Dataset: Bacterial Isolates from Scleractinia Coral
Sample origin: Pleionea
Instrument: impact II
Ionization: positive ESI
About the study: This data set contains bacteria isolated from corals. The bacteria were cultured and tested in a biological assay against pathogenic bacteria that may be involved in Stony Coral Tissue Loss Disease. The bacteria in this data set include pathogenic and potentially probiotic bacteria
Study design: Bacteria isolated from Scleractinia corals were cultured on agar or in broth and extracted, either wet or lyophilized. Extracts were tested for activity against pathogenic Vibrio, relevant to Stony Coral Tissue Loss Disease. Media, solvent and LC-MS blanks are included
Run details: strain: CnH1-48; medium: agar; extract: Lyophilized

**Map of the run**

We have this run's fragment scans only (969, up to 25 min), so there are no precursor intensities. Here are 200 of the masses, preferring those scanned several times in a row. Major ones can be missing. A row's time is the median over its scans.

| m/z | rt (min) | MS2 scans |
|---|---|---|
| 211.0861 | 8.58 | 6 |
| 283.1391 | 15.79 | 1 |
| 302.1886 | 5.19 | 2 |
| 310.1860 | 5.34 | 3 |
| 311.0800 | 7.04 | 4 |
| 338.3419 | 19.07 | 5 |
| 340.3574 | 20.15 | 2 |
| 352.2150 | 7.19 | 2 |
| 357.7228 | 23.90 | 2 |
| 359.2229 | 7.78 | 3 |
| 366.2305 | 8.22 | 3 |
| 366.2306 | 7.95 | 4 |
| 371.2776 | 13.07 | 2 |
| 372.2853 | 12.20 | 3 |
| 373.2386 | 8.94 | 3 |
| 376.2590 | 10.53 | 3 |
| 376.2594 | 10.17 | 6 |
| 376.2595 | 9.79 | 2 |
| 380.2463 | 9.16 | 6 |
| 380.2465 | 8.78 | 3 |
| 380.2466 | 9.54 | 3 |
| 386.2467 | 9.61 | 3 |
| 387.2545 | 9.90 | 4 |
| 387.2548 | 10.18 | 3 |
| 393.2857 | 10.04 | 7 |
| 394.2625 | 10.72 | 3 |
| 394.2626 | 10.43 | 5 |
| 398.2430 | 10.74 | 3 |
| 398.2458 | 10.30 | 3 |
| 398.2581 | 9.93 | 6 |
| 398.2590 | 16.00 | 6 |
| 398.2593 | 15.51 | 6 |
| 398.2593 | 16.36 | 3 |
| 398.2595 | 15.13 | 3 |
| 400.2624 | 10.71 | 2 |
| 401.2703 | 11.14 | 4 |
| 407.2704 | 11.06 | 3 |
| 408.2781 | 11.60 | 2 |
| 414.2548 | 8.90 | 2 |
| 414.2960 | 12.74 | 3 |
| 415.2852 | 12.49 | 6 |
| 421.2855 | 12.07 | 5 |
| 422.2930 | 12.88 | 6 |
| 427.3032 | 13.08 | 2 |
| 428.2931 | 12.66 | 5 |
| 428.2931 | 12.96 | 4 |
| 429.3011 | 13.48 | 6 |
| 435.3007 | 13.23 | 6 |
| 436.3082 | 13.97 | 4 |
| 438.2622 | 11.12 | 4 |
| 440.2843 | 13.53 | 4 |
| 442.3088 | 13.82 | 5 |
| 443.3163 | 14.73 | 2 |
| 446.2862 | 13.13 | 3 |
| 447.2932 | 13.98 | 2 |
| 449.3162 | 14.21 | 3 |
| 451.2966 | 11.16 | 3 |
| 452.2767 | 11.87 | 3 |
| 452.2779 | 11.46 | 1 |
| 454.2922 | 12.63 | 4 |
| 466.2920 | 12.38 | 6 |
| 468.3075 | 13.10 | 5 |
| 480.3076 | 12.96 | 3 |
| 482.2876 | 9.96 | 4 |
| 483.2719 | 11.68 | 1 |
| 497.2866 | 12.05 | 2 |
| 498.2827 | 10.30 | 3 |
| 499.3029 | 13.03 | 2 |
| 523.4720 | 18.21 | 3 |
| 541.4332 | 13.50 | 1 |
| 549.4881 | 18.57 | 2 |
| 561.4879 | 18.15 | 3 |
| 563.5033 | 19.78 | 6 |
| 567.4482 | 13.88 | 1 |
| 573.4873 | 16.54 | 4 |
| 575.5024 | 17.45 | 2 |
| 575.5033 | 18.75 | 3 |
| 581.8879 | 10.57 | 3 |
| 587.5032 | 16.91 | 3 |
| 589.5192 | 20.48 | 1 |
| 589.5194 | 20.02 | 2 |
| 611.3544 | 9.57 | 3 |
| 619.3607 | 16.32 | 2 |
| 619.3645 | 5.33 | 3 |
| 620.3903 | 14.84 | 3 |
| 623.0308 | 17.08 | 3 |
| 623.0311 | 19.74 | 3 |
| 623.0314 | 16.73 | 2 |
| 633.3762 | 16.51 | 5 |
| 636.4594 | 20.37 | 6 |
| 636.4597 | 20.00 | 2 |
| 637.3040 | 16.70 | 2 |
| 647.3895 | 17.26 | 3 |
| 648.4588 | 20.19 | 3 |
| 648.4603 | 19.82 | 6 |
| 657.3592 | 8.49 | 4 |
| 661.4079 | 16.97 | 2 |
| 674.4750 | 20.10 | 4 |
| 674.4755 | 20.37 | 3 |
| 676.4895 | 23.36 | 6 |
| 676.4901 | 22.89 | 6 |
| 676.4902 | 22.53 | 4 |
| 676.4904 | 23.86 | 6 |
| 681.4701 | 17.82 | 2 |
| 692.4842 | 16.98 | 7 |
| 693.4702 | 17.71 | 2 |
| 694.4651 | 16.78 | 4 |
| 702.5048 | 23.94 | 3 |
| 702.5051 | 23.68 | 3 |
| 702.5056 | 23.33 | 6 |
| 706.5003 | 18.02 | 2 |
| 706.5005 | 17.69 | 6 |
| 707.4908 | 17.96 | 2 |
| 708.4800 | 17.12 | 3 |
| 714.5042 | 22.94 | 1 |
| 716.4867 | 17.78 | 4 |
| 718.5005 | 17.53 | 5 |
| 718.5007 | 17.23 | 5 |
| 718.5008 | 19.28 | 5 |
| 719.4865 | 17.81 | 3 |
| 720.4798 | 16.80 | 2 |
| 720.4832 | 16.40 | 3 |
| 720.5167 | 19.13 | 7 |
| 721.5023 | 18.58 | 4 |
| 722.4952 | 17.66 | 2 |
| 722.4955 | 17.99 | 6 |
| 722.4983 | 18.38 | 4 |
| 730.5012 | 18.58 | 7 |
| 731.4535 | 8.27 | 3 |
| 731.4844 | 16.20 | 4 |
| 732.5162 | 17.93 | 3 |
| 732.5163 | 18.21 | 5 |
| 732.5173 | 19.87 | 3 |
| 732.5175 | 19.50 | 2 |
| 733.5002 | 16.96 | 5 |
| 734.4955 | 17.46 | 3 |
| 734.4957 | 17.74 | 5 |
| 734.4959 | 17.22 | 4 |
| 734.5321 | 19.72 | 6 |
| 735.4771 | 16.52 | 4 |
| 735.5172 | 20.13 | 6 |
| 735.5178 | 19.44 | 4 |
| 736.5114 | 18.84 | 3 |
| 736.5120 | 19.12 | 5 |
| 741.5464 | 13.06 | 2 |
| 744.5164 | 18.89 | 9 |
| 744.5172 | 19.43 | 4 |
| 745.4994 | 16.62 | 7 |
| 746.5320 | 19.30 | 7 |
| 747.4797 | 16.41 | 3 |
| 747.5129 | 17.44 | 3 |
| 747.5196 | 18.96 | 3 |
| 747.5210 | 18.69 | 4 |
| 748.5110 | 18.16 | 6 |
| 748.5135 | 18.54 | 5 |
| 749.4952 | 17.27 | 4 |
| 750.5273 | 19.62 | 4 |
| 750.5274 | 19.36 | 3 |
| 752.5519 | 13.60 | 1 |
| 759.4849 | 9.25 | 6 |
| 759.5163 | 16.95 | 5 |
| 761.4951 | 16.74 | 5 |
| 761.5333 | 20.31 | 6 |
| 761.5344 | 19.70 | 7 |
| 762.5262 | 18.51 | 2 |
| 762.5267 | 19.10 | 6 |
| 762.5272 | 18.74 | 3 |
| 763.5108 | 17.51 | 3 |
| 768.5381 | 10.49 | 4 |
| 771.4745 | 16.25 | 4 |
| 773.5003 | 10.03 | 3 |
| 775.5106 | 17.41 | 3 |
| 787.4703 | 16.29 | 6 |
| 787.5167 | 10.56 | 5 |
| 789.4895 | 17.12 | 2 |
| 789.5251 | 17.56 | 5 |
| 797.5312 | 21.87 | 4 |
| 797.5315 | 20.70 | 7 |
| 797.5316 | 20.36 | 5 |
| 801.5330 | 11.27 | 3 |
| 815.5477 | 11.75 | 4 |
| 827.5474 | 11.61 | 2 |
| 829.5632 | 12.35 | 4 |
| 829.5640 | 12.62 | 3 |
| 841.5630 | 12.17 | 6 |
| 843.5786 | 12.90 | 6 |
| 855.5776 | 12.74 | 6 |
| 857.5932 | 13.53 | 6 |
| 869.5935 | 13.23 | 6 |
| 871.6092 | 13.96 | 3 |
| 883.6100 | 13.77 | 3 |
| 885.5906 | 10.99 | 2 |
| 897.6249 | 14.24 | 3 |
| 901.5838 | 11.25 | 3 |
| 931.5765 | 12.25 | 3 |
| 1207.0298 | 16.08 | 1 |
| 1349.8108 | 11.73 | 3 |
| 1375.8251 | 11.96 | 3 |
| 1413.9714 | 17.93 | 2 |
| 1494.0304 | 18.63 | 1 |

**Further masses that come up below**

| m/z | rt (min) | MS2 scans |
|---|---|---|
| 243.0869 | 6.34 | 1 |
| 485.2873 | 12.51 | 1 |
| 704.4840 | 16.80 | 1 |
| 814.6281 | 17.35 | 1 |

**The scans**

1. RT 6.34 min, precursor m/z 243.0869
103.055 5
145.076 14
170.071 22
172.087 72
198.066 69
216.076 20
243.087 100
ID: Level 2: lumichrome | C12H10N4O2 | [M+H]+ | n1c2cc(C)c(C)cc2nc2nc(O)nc(O)c12 No standard was run, so an isomer is possible. Belongs to Organoheterocyclic compounds / Pteridines and derivatives.
Fragment ions:
103.055: C8H7+
145.076: C9H9N2+ (C3H2N2O2 lost)
170.071: C10H8N3+ (C2H3NO2 lost)
172.087: C10H10N3+ (C2HNO2 lost)
198.066: C11H8N3O+ (CH3NO lost)
216.076: C11H10N3O2+ (HCN lost)
243.087: C12H11N4O2+ (precursor)

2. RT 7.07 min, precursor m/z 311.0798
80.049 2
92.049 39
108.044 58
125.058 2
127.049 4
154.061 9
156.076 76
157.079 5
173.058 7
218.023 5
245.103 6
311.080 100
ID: [M+H]+ of Sulfadimethoxine (C12H14N4O4S); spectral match. COc1cc(NS(=O)(=O)c2ccc(N)cc2)nc(OC)n1. (Benzenoids / Benzene and substituted derivatives).
Fragment ions:
80.049: C5H6N+
92.049: C6H6N+ from *c1ccc(N)cc1
108.044: C6H6NO+
127.049: C5H7N2O2+
154.061: C6H8N3O2+ from *Nc1cc(OC)nc(OC)n1
156.076: C6H10N3O2+ from *Nc1cc(OC)nc(OC)n1
218.023: C6H8N3O4S+ from *S(=O)(=O)Nc1cc(OC)nc(OC)n1
245.103: C12H13N4O2+ (H2O2S lost)
311.080: C12H15N4O4S+ (precursor)

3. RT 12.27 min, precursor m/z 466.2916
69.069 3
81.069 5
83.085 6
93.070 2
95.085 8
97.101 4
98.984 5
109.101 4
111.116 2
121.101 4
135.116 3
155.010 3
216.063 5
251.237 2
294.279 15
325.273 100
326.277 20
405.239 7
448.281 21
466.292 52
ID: lysophosphatidylethanolamine; LPE 17:1; C22H44NO7P; [M+H]+.
Fragment ions:
81.069: C6H9+
83.085: C6H11+
95.085: C7H11+
97.101: C7H13+
98.984: H4O4P+
216.063: C5H15NO6P+
294.279: C19H36NO+
325.273: C20H37O3+
405.239: C20H38O6P+ (C2H7NO lost)
448.281: C22H43NO6P+ (H2O lost)
466.292: C22H45NO7P+ (precursor)

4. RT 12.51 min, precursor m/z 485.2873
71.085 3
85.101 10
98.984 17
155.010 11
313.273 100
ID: Tentatively the lipid LPG 16:0 (C22H45O9P, [M+H]+).
Fragment ions:
85.101: C6H13+
98.984: H4O4P+
155.010: C3H8O5P+
313.273: C19H37O3+

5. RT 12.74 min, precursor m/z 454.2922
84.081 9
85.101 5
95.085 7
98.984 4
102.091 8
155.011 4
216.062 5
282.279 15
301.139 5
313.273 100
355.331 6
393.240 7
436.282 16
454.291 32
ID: Fragments are those of a lysophosphatidylethanolamine. Mass fits LPE 16:0, C21H44NO7P, as [M+H]+. Branching and the place of the chain on the backbone are not determined.
Fragment ions:
84.081: C5H10N+
85.101: C6H13+
95.085: C7H11+
98.984: H4O4P+
102.091: C5H12NO+
216.062: C5H15NO6P+
282.279: C18H36NO+
313.273: C19H37O3+
393.240: C19H38O6P+ (C2H7NO lost)
436.282: C21H43NO6P+ (H2O lost)
454.291: C21H45NO7P+ (precursor)

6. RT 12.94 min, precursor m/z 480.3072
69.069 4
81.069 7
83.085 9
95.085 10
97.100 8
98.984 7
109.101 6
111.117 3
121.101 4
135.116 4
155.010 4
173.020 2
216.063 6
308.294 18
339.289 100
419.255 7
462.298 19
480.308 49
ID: [M+H]+ of LPE 18:1, C23H46NO7P (rule-based lipid annotation).
Fragment ions:
81.069: C6H9+
83.085: C6H11+
95.085: C7H11+
97.100: C7H13+
98.984: H4O4P+
109.101: C8H13+
121.101: C9H13+
155.010: C3H8O5P+
216.063: C5H15NO6P+
308.294: C20H38NO+
339.289: C21H39O3+
419.255: C21H40O6P+ (C2H7NO lost)
462.298: C23H45NO6P+ (H2O lost)
480.308: C23H47NO7P+ (precursor)

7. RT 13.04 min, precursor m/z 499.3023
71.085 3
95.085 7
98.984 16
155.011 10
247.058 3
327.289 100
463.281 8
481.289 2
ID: Tentatively the lipid LPG 17:0 (C23H47O9P, [M+H]+).
Fragment ions:
95.085: C7H11+
98.984: H4O4P+
155.011: C3H8O5P+
327.289: C20H39O3+
463.281: C23H44O7P+ (2 H2O lost)

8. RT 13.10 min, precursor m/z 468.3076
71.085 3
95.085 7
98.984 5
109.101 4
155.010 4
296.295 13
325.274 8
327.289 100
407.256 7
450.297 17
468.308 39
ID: [M+H]+ of LPE 17:0, C22H46NO7P (rule-based lipid annotation).
Fragment ions:
95.085: C7H11+
98.984: H4O4P+
109.101: C8H13+
296.295: C19H38NO+
325.274: C20H37O3+
327.289: C20H39O3+
407.256: C20H40O6P+ (C2H7NO lost)
450.297: C22H45NO6P+ (H2O lost)
468.308: C22H47NO7P+ (precursor)

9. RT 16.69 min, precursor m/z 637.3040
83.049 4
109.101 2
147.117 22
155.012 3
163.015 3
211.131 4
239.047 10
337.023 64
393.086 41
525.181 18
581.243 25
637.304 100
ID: [M+H]+ of C33H50O8P2; best candidate, uncertain: CC(C)(C)c1ccc(OP2(=O)OCC3(CO2)COP(=O)(Oc2ccc(C(C)(C)C)cc2C(C)(C)C)OC3)c(C(C)(C)C)c1.
Fragment ions:
83.049: C5H7O+
147.117: C11H15+
211.131: C12H19O3+
239.047: C11H12O4P+
337.023: C11H15O8P2+
393.086: C15H23O8P2+
525.181: C25H35O8P2+
581.243: C29H43O8P2+ (C4H8 lost)
637.304: C33H51O8P2+ (precursor)
Ranked candidates for C33H50O8P2 [M+H]+:
CC(C)(C)c1ccc(OP2(=O)OCC3(CO2)COP(=O)(Oc2ccc(C(C)(C)C)cc2C(C)(C)C)OC3)c(C(C)(C)C)c1 (63%)
not listed (37%)

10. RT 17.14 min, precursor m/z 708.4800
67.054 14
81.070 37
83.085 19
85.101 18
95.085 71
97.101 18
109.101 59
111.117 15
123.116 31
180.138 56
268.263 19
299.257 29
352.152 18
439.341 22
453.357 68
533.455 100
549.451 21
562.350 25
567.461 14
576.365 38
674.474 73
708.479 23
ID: Tentatively the lipid PE 31:1;O2 (C36H70NO10P, [M+H]+).
Fragment ions:
67.054: C5H7+
81.070: C6H9+
83.085: C6H11+
85.101: C6H13+
95.085: C7H11+
97.101: C7H13+
109.101: C8H13+
111.117: C8H15+
123.116: C9H15+
180.138: C11H18NO+
268.263: C17H34NO+
299.257: C18H35O3+
352.152: C14H27NO7P+
439.341: C26H47O5+
453.357: C27H49O5+
533.455: C34H61O4+
549.451: C34H61O5+
562.350: C28H53NO8P+
567.461: C34H63O6+
576.365: C29H55NO8P+
708.479: C36H71NO10P+ (precursor)

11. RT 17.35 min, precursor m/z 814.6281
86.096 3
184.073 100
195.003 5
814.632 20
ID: Likely the lipid PC 38:2 (C46H88NO8P, [M+H]+).
Fragment ions:
184.073: C5H15NO4P+
814.632: C46H89NO8P+ (precursor)

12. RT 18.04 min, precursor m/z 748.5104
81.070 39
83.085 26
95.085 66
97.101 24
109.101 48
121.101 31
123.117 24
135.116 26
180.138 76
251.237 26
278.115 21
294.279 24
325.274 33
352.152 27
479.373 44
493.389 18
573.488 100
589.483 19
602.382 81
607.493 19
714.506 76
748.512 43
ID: Tentatively the lipid PS 33:1 (C39H74NO10P, [M+H]+).
Fragment ions:
81.070: C6H9+
83.085: C6H11+
95.085: C7H11+
97.101: C7H13+
109.101: C8H13+
121.101: C9H13+
123.117: C9H15+
135.116: C10H15+
180.138: C11H18NO+
251.237: C17H31O+
278.115: C11H21NO5P+
294.279: C19H36NO+
325.274: C20H37O3+
479.373: C29H51O5+
493.389: C30H53O5+
573.488: C37H65O4+
589.483: C37H65O5+
602.382: C31H57NO8P+
607.493: C37H67O6+
748.512: C39H75NO10P+ (precursor)

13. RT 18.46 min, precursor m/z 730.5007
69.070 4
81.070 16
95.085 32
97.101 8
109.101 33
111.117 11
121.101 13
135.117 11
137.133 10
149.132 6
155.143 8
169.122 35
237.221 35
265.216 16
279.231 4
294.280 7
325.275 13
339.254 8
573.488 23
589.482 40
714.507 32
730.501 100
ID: Likely the lipid PE 34:3;O (C39H72NO9P, [M+H]+).
Fragment ions:
69.070: C5H9+
81.070: C6H9+
95.085: C7H11+
97.101: C7H13+
109.101: C8H13+
111.117: C8H15+
121.101: C9H13+
135.117: C10H15+
137.133: C10H17+
149.132: C11H17+
155.143: C10H19O+
169.122: C10H17O2+
237.221: C16H29O+
265.216: C17H29O2+
279.231: C18H31O2+
294.280: C19H36NO+
325.275: C20H37O3+
339.254: C20H35O4+
573.488: C37H65O4+
589.482: C37H65O5+
730.501: C39H73NO9P+ (precursor)

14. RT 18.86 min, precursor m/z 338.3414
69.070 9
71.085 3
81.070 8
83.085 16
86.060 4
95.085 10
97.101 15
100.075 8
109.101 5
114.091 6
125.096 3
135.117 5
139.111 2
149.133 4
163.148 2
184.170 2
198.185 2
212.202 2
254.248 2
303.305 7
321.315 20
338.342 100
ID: C22H43NO, [M+H]+: FA 22:1 amide or an isomer (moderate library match). Class: fatty acid amide.
Fragment ions:
69.070: C5H9+
71.085: C5H11+
81.070: C6H9+
83.085: C6H11+
86.060: C4H8NO+
95.085: C7H11+
97.101: C7H13+
100.075: C5H10NO+
109.101: C8H13+
114.091: C6H12NO+
125.096: C8H13O+
135.117: C10H15+
139.111: C9H15O+
149.133: C11H17+
163.148: C12H19+
184.170: C11H22NO+
198.185: C12H24NO+
212.202: C13H26NO+
254.248: C16H32NO+ (C6H12 lost)
303.305: C22H39+ (H2O + NH3 lost)
321.315: C22H41O+ (NH3 lost)
338.342: C22H44NO+ (precursor)

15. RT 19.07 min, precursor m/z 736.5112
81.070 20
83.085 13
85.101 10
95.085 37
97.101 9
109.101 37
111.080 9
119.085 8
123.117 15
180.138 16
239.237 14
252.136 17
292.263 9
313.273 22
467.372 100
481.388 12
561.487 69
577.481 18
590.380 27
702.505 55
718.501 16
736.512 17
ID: Tentatively the lipid PE 33:1;O2 (C38H74NO10P, [M+H]+).
Fragment ions:
81.070: C6H9+
83.085: C6H11+
85.101: C6H13+
95.085: C7H11+
97.101: C7H13+
109.101: C8H13+
111.080: C7H11O+
119.085: C9H11+
123.117: C9H15+
180.138: C11H18NO+
239.237: C16H31O+
252.136: C10H23NO4P+
292.263: C19H34NO+
313.273: C19H37O3+
467.372: C28H51O5+
481.388: C29H53O5+
561.487: C36H65O4+
577.481: C36H65O5+
590.380: C30H57NO8P+
718.501: C38H73NO9P+ (H2O lost)
736.512: C38H75NO10P+ (precursor)

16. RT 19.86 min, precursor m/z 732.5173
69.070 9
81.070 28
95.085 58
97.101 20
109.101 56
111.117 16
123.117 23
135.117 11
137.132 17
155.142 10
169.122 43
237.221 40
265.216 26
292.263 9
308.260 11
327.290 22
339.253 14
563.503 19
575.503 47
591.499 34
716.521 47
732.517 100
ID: Likely the lipid PE 34:2;O (C39H74NO9P, [M+H]+).
Fragment ions:
69.070: C5H9+
81.070: C6H9+
95.085: C7H11+
97.101: C7H13+
109.101: C8H13+
111.117: C8H15+
123.117: C9H15+
135.117: C10H15+
137.132: C10H17+
155.142: C10H19O+
169.122: C10H17O2+
237.221: C16H29O+
265.216: C17H29O2+
292.263: C19H34NO+
308.260: C19H34NO2+
327.290: C20H39O3+
339.253: C20H35O4+
563.503: C36H67O4+
575.503: C37H67O4+
591.499: C37H67O5+
732.517: C39H75NO9P+ (precursor)

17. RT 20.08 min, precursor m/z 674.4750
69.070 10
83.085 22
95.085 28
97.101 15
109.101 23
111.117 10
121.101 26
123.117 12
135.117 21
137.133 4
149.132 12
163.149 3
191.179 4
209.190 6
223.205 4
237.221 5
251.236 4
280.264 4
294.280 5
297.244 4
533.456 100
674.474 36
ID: phosphatidylethanolamine; PE 31:2; C36H68NO8P; [M+H]+. Sum composition; the individual chains are not resolved.
Fragment ions:
69.070: C5H9+
83.085: C6H11+
95.085: C7H11+
97.101: C7H13+
109.101: C8H13+
111.117: C8H15+
121.101: C9H13+
123.117: C9H15+
135.117: C10H15+
137.133: C10H17+
149.132: C11H17+
209.190: C14H25O+
237.221: C16H29O+
280.264: C18H34NO+
294.280: C19H36NO+
297.244: C18H33O3+
533.456: C34H61O4+
674.474: C36H69NO8P+ (precursor)

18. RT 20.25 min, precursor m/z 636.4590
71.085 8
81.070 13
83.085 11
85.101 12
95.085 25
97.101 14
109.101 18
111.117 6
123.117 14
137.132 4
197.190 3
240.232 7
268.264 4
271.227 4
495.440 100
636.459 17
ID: Level 3: PE 28:0 | C33H66NO8P | [M+H]+. Only the total of carbons and double bonds is known.
Fragment ions:
71.085: C5H11+
81.070: C6H9+
83.085: C6H11+
85.101: C6H13+
95.085: C7H11+
97.101: C7H13+
109.101: C8H13+
111.117: C8H15+
123.117: C9H15+
137.132: C10H17+
240.232: C15H30NO+
495.440: C31H59O4+
636.459: C33H67NO8P+ (precursor)

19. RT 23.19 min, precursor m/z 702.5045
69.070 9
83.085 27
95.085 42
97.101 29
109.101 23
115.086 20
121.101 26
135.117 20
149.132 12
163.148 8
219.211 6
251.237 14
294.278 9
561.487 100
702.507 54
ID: Fragments are those of a phosphatidylethanolamine. Mass fits PE 33:2, C38H72NO8P, as [M+H]+.
Fragment ions:
69.070: C5H9+
83.085: C6H11+
95.085: C7H11+
97.101: C7H13+
109.101: C8H13+
121.101: C9H13+
135.117: C10H15+
149.132: C11H17+
163.148: C12H19+
219.211: C16H27+
251.237: C17H31O+
294.278: C19H36NO+
561.487: C36H65O4+
702.507: C38H73NO8P+ (precursor)

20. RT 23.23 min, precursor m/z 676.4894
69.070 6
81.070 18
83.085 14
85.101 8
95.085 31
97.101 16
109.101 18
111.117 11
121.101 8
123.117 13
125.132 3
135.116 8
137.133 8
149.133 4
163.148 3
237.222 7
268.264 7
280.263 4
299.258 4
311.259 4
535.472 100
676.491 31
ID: Lipid: PE 31:1 (C36H70NO8P, [M+H]+).
Fragment ions:
69.070: C5H9+
81.070: C6H9+
83.085: C6H11+
85.101: C6H13+
95.085: C7H11+
97.101: C7H13+
109.101: C8H13+
111.117: C8H15+
121.101: C9H13+
123.117: C9H15+
135.116: C10H15+
137.133: C10H17+
237.222: C16H29O+
268.264: C17H34NO+
280.263: C18H34NO+
311.259: C19H35O3+
535.472: C34H63O4+
676.491: C36H71NO8P+ (precursor)

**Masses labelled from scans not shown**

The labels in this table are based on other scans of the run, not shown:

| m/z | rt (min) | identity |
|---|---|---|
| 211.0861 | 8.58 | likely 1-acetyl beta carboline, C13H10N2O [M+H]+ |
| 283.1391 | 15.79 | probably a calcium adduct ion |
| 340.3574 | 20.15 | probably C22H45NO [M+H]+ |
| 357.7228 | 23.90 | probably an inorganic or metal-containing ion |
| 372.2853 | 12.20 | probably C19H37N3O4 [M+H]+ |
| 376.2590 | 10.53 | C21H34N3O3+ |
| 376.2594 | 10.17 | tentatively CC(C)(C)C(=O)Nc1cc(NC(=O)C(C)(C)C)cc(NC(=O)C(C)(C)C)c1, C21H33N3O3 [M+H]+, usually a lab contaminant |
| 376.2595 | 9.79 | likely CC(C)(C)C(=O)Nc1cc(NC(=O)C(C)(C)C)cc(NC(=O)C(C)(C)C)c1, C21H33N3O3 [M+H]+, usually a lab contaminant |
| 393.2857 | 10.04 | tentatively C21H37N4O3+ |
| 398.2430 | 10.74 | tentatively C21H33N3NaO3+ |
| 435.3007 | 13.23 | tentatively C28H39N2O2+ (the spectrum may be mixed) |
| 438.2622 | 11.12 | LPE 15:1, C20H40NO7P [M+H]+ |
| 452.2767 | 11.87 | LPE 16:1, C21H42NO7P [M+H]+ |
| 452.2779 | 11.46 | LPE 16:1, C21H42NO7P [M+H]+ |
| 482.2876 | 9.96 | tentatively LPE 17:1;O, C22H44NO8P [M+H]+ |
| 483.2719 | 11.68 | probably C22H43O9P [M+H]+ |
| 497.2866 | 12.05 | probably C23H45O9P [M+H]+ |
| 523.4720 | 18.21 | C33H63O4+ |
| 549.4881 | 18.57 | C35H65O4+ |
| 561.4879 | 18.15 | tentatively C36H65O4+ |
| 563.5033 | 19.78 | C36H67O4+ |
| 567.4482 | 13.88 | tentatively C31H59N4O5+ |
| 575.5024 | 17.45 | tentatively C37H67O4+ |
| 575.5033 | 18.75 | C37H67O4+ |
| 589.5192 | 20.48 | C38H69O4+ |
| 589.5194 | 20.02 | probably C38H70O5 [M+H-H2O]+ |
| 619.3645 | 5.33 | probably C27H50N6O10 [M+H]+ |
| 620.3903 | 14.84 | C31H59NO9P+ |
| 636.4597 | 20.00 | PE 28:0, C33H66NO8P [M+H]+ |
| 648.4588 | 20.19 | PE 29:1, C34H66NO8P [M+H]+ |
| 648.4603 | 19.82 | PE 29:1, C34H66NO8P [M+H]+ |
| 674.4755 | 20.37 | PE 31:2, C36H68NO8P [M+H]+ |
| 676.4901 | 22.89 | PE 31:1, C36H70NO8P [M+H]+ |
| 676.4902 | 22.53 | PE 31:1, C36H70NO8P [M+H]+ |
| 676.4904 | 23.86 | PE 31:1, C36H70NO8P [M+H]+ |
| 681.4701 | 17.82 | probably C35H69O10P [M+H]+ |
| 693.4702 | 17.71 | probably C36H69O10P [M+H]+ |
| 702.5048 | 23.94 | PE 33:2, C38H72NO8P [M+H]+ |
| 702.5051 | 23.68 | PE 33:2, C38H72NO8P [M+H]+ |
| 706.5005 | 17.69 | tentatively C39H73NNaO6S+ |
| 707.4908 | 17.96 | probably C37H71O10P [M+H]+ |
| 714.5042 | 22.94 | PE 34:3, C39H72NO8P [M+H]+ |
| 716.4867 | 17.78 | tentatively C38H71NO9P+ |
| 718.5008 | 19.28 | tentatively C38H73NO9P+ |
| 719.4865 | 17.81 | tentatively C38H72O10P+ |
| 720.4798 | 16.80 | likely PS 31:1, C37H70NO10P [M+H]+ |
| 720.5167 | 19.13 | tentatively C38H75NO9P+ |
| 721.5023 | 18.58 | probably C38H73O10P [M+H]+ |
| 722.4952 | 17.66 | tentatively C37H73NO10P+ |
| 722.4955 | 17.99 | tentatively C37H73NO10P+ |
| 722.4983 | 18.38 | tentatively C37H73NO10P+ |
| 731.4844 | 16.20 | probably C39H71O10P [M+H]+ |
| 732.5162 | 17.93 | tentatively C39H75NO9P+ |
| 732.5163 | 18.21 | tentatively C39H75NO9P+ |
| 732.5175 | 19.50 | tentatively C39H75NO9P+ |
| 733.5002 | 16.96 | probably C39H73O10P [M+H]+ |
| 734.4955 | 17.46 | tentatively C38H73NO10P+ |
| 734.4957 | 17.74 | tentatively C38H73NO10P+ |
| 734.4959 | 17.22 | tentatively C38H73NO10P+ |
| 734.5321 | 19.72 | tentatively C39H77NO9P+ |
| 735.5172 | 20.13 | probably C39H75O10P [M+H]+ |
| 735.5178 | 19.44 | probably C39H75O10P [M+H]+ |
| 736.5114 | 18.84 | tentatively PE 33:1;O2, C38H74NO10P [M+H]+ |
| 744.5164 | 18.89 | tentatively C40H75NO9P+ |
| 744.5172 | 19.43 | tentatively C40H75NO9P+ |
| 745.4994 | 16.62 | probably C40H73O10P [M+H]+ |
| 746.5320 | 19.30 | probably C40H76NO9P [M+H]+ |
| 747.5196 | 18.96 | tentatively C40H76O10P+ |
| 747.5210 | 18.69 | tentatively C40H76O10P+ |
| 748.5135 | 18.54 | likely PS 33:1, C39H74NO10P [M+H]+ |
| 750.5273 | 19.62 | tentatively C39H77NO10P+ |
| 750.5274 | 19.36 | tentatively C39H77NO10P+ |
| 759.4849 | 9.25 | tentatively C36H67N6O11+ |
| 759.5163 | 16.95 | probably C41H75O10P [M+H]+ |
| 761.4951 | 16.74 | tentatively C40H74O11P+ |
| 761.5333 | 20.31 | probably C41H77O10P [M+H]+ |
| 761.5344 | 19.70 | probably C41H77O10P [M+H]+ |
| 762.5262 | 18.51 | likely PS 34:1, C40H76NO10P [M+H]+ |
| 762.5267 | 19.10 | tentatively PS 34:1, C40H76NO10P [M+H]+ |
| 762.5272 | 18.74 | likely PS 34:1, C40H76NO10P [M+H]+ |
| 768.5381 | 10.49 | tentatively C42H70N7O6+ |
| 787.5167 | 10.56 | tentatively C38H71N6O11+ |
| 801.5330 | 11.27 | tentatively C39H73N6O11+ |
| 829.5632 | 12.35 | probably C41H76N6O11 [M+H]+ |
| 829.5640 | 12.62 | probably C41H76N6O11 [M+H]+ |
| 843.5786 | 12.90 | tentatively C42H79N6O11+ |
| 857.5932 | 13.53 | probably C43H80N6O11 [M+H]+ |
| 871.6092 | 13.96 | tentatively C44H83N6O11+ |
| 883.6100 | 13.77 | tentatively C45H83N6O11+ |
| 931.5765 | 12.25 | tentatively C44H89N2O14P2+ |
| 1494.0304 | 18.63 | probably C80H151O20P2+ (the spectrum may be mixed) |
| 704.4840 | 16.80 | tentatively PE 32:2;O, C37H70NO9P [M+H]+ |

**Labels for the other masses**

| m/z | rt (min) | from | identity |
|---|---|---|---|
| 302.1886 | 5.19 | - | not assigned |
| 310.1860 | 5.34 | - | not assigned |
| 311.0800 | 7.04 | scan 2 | putatively Sulfadimethoxine, C12H14N4O4S [M+H]+, often an added standard |
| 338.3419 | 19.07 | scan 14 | tentatively FA 22:1 amide or an isomer, C22H43NO [M+H]+, usually a lab contaminant |
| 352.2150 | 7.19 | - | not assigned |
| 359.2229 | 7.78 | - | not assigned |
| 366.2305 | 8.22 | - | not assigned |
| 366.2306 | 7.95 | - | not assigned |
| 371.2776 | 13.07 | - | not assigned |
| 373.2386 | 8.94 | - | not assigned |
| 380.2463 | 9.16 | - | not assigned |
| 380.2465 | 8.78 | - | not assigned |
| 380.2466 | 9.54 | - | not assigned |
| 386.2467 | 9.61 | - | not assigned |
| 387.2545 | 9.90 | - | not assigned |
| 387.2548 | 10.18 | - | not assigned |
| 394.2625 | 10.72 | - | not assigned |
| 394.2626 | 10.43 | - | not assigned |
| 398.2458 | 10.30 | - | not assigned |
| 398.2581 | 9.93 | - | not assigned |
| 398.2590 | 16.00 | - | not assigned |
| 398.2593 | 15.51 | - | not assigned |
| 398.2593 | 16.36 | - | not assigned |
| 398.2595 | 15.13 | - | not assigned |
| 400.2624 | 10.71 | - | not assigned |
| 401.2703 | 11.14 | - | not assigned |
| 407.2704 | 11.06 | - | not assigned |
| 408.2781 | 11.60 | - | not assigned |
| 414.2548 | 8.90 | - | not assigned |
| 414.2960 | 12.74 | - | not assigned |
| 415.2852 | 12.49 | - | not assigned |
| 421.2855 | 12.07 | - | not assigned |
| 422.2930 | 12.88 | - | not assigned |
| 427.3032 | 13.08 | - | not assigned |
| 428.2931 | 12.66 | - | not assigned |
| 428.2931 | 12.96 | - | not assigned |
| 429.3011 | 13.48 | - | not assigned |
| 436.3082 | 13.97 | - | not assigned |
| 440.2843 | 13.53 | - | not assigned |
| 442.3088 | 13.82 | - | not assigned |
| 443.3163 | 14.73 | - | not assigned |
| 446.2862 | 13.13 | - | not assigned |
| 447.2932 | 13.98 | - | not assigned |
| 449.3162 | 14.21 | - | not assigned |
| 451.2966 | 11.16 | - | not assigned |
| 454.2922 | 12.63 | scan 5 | LPE 16:0, C21H44NO7P [M+H]+ |
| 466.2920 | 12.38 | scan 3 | LPE 17:1, C22H44NO7P [M+H]+ |
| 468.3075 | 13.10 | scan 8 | LPE 17:0, C22H46NO7P [M+H]+ |
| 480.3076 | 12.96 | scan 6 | LPE 18:1, C23H46NO7P [M+H]+ |
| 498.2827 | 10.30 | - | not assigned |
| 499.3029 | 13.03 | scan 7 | tentatively LPG 17:0, C23H47O9P [M+H]+ |
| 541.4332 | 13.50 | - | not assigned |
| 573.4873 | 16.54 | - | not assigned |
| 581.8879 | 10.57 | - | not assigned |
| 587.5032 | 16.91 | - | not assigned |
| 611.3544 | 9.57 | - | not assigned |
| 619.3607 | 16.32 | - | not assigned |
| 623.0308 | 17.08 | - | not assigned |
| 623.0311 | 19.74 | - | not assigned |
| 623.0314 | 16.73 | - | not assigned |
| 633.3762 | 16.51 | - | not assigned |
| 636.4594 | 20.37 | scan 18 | PE 28:0, C33H66NO8P [M+H]+ |
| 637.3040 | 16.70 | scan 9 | tentatively CC(C)(C)c1ccc(OP2(=O)OCC3(CO2)COP(=O)(Oc2ccc(C(C)(C)C)cc2C(C)(C)C)OC3)c(C(C)(C)C)c1, C33H50O8P2 [M+H]+, usually a lab contaminant |
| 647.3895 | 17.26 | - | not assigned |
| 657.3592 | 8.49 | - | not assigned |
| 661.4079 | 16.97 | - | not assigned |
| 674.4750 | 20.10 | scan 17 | PE 31:2, C36H68NO8P [M+H]+ |
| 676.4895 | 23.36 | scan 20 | PE 31:1, C36H70NO8P [M+H]+ |
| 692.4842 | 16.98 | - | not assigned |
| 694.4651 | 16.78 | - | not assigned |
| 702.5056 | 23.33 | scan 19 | PE 33:2, C38H72NO8P [M+H]+ |
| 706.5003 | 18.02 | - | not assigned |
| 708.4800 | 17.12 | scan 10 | tentatively PE 31:1;O2, C36H70NO10P [M+H]+ |
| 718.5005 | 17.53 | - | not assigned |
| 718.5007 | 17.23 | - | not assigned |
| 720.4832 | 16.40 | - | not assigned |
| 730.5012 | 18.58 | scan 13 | likely PE 34:3;O, C39H72NO9P [M+H]+ |
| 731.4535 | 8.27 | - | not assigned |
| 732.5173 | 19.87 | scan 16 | likely PE 34:2;O, C39H74NO9P [M+H]+ |
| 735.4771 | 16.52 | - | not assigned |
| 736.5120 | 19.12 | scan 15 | tentatively PE 33:1;O2, C38H74NO10P [M+H]+ |
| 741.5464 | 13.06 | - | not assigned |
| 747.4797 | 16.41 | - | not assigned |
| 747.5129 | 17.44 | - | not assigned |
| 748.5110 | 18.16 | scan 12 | tentatively PS 33:1, C39H74NO10P [M+H]+ |
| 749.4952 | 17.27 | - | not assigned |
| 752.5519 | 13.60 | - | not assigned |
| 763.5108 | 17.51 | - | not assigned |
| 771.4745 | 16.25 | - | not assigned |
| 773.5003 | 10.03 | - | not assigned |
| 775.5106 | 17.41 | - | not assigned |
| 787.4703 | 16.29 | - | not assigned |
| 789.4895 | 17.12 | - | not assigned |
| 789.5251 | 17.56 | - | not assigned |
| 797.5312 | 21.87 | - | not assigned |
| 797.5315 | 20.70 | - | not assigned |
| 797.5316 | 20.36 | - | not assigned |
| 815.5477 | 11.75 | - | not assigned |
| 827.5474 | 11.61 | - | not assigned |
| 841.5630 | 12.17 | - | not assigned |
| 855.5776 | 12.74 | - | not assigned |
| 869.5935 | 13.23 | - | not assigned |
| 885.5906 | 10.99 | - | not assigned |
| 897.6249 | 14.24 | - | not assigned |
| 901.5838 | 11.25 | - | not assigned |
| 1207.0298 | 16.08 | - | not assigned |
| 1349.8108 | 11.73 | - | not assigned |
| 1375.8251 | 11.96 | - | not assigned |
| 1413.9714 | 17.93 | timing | probably [2M+H]+ of the molecule that gives 707.4908 (C37H71O10P) |
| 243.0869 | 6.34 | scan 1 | putatively lumichrome, C12H10N4O2 [M+H]+ |
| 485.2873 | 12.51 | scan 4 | tentatively LPG 16:0, C22H45O9P [M+H]+ |
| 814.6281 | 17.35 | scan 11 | likely PC 38:2, C46H88NO8P [M+H]+ |

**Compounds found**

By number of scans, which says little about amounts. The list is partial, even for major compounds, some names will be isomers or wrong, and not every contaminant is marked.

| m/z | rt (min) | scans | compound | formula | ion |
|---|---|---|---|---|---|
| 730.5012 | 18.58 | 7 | likely PE 34:3;O | C39H72NO9P | [M+H]+ |
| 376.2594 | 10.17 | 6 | tentatively CC(C)(C)C(=O)Nc1cc(NC(=O)C(C)(C)C)cc(NC(=O)C(C)(C)C)c1, usually a lab contaminant | C21H33N3O3 | [M+H]+ |
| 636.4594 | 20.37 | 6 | PE 28:0 | C33H66NO8P | [M+H]+ |
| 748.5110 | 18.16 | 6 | tentatively PS 33:1 | C39H74NO10P | [M+H]+ |
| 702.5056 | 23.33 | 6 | PE 33:2 | C38H72NO8P | [M+H]+ |
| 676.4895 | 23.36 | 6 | PE 31:1 | C36H70NO8P | [M+H]+ |
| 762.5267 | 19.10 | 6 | tentatively PS 34:1 | C40H76NO10P | [M+H]+ |
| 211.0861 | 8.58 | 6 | likely 1-acetyl beta carboline | C13H10N2O | [M+H]+ |
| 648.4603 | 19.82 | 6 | PE 29:1 | C34H66NO8P | [M+H]+ |
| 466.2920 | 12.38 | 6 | LPE 17:1 | C22H44NO7P | [M+H]+ |
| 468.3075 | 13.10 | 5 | LPE 17:0 | C22H46NO7P | [M+H]+ |
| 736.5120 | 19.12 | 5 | tentatively PE 33:1;O2 | C38H74NO10P | [M+H]+ |
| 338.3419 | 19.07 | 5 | tentatively FA 22:1 amide or an isomer, usually a lab contaminant | C22H43NO | [M+H]+ |
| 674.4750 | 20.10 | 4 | PE 31:2 | C36H68NO8P | [M+H]+ |
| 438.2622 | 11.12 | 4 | LPE 15:1 | C20H40NO7P | [M+H]+ |
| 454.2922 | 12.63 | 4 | LPE 16:0 | C21H44NO7P | [M+H]+ |
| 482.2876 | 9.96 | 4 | tentatively LPE 17:1;O | C22H44NO8P | [M+H]+ |
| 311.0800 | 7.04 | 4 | putatively Sulfadimethoxine, often an added standard | C12H14N4O4S | [M+H]+ |
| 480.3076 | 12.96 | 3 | LPE 18:1 | C23H46NO7P | [M+H]+ |
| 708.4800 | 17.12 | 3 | tentatively PE 31:1;O2 | C36H70NO10P | [M+H]+ |
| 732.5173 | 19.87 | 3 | likely PE 34:2;O | C39H74NO9P | [M+H]+ |
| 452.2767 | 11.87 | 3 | LPE 16:1 | C21H42NO7P | [M+H]+ |
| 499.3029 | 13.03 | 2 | tentatively LPG 17:0 | C23H47O9P | [M+H]+ |
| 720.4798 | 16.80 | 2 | likely PS 31:1 | C37H70NO10P | [M+H]+ |
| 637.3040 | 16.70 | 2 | tentatively CC(C)(C)c1ccc(OP2(=O)OCC3(CO2)COP(=O)(Oc2ccc(C(C)(C)C)cc2C(C)(C)C)OC3)c(C(C)(C)C)c1, usually a lab contaminant | C33H50O8P2 | [M+H]+ |
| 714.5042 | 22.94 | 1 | PE 34:3 | C39H72NO8P | [M+H]+ |
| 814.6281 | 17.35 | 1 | likely PC 38:2 | C46H88NO8P | [M+H]+ |
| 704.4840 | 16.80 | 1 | tentatively PE 32:2;O | C37H70NO9P | [M+H]+ |
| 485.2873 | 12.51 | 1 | tentatively LPG 16:0 | C22H45O9P | [M+H]+ |
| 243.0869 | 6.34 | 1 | putatively lumichrome | C12H10N4O2 | [M+H]+ |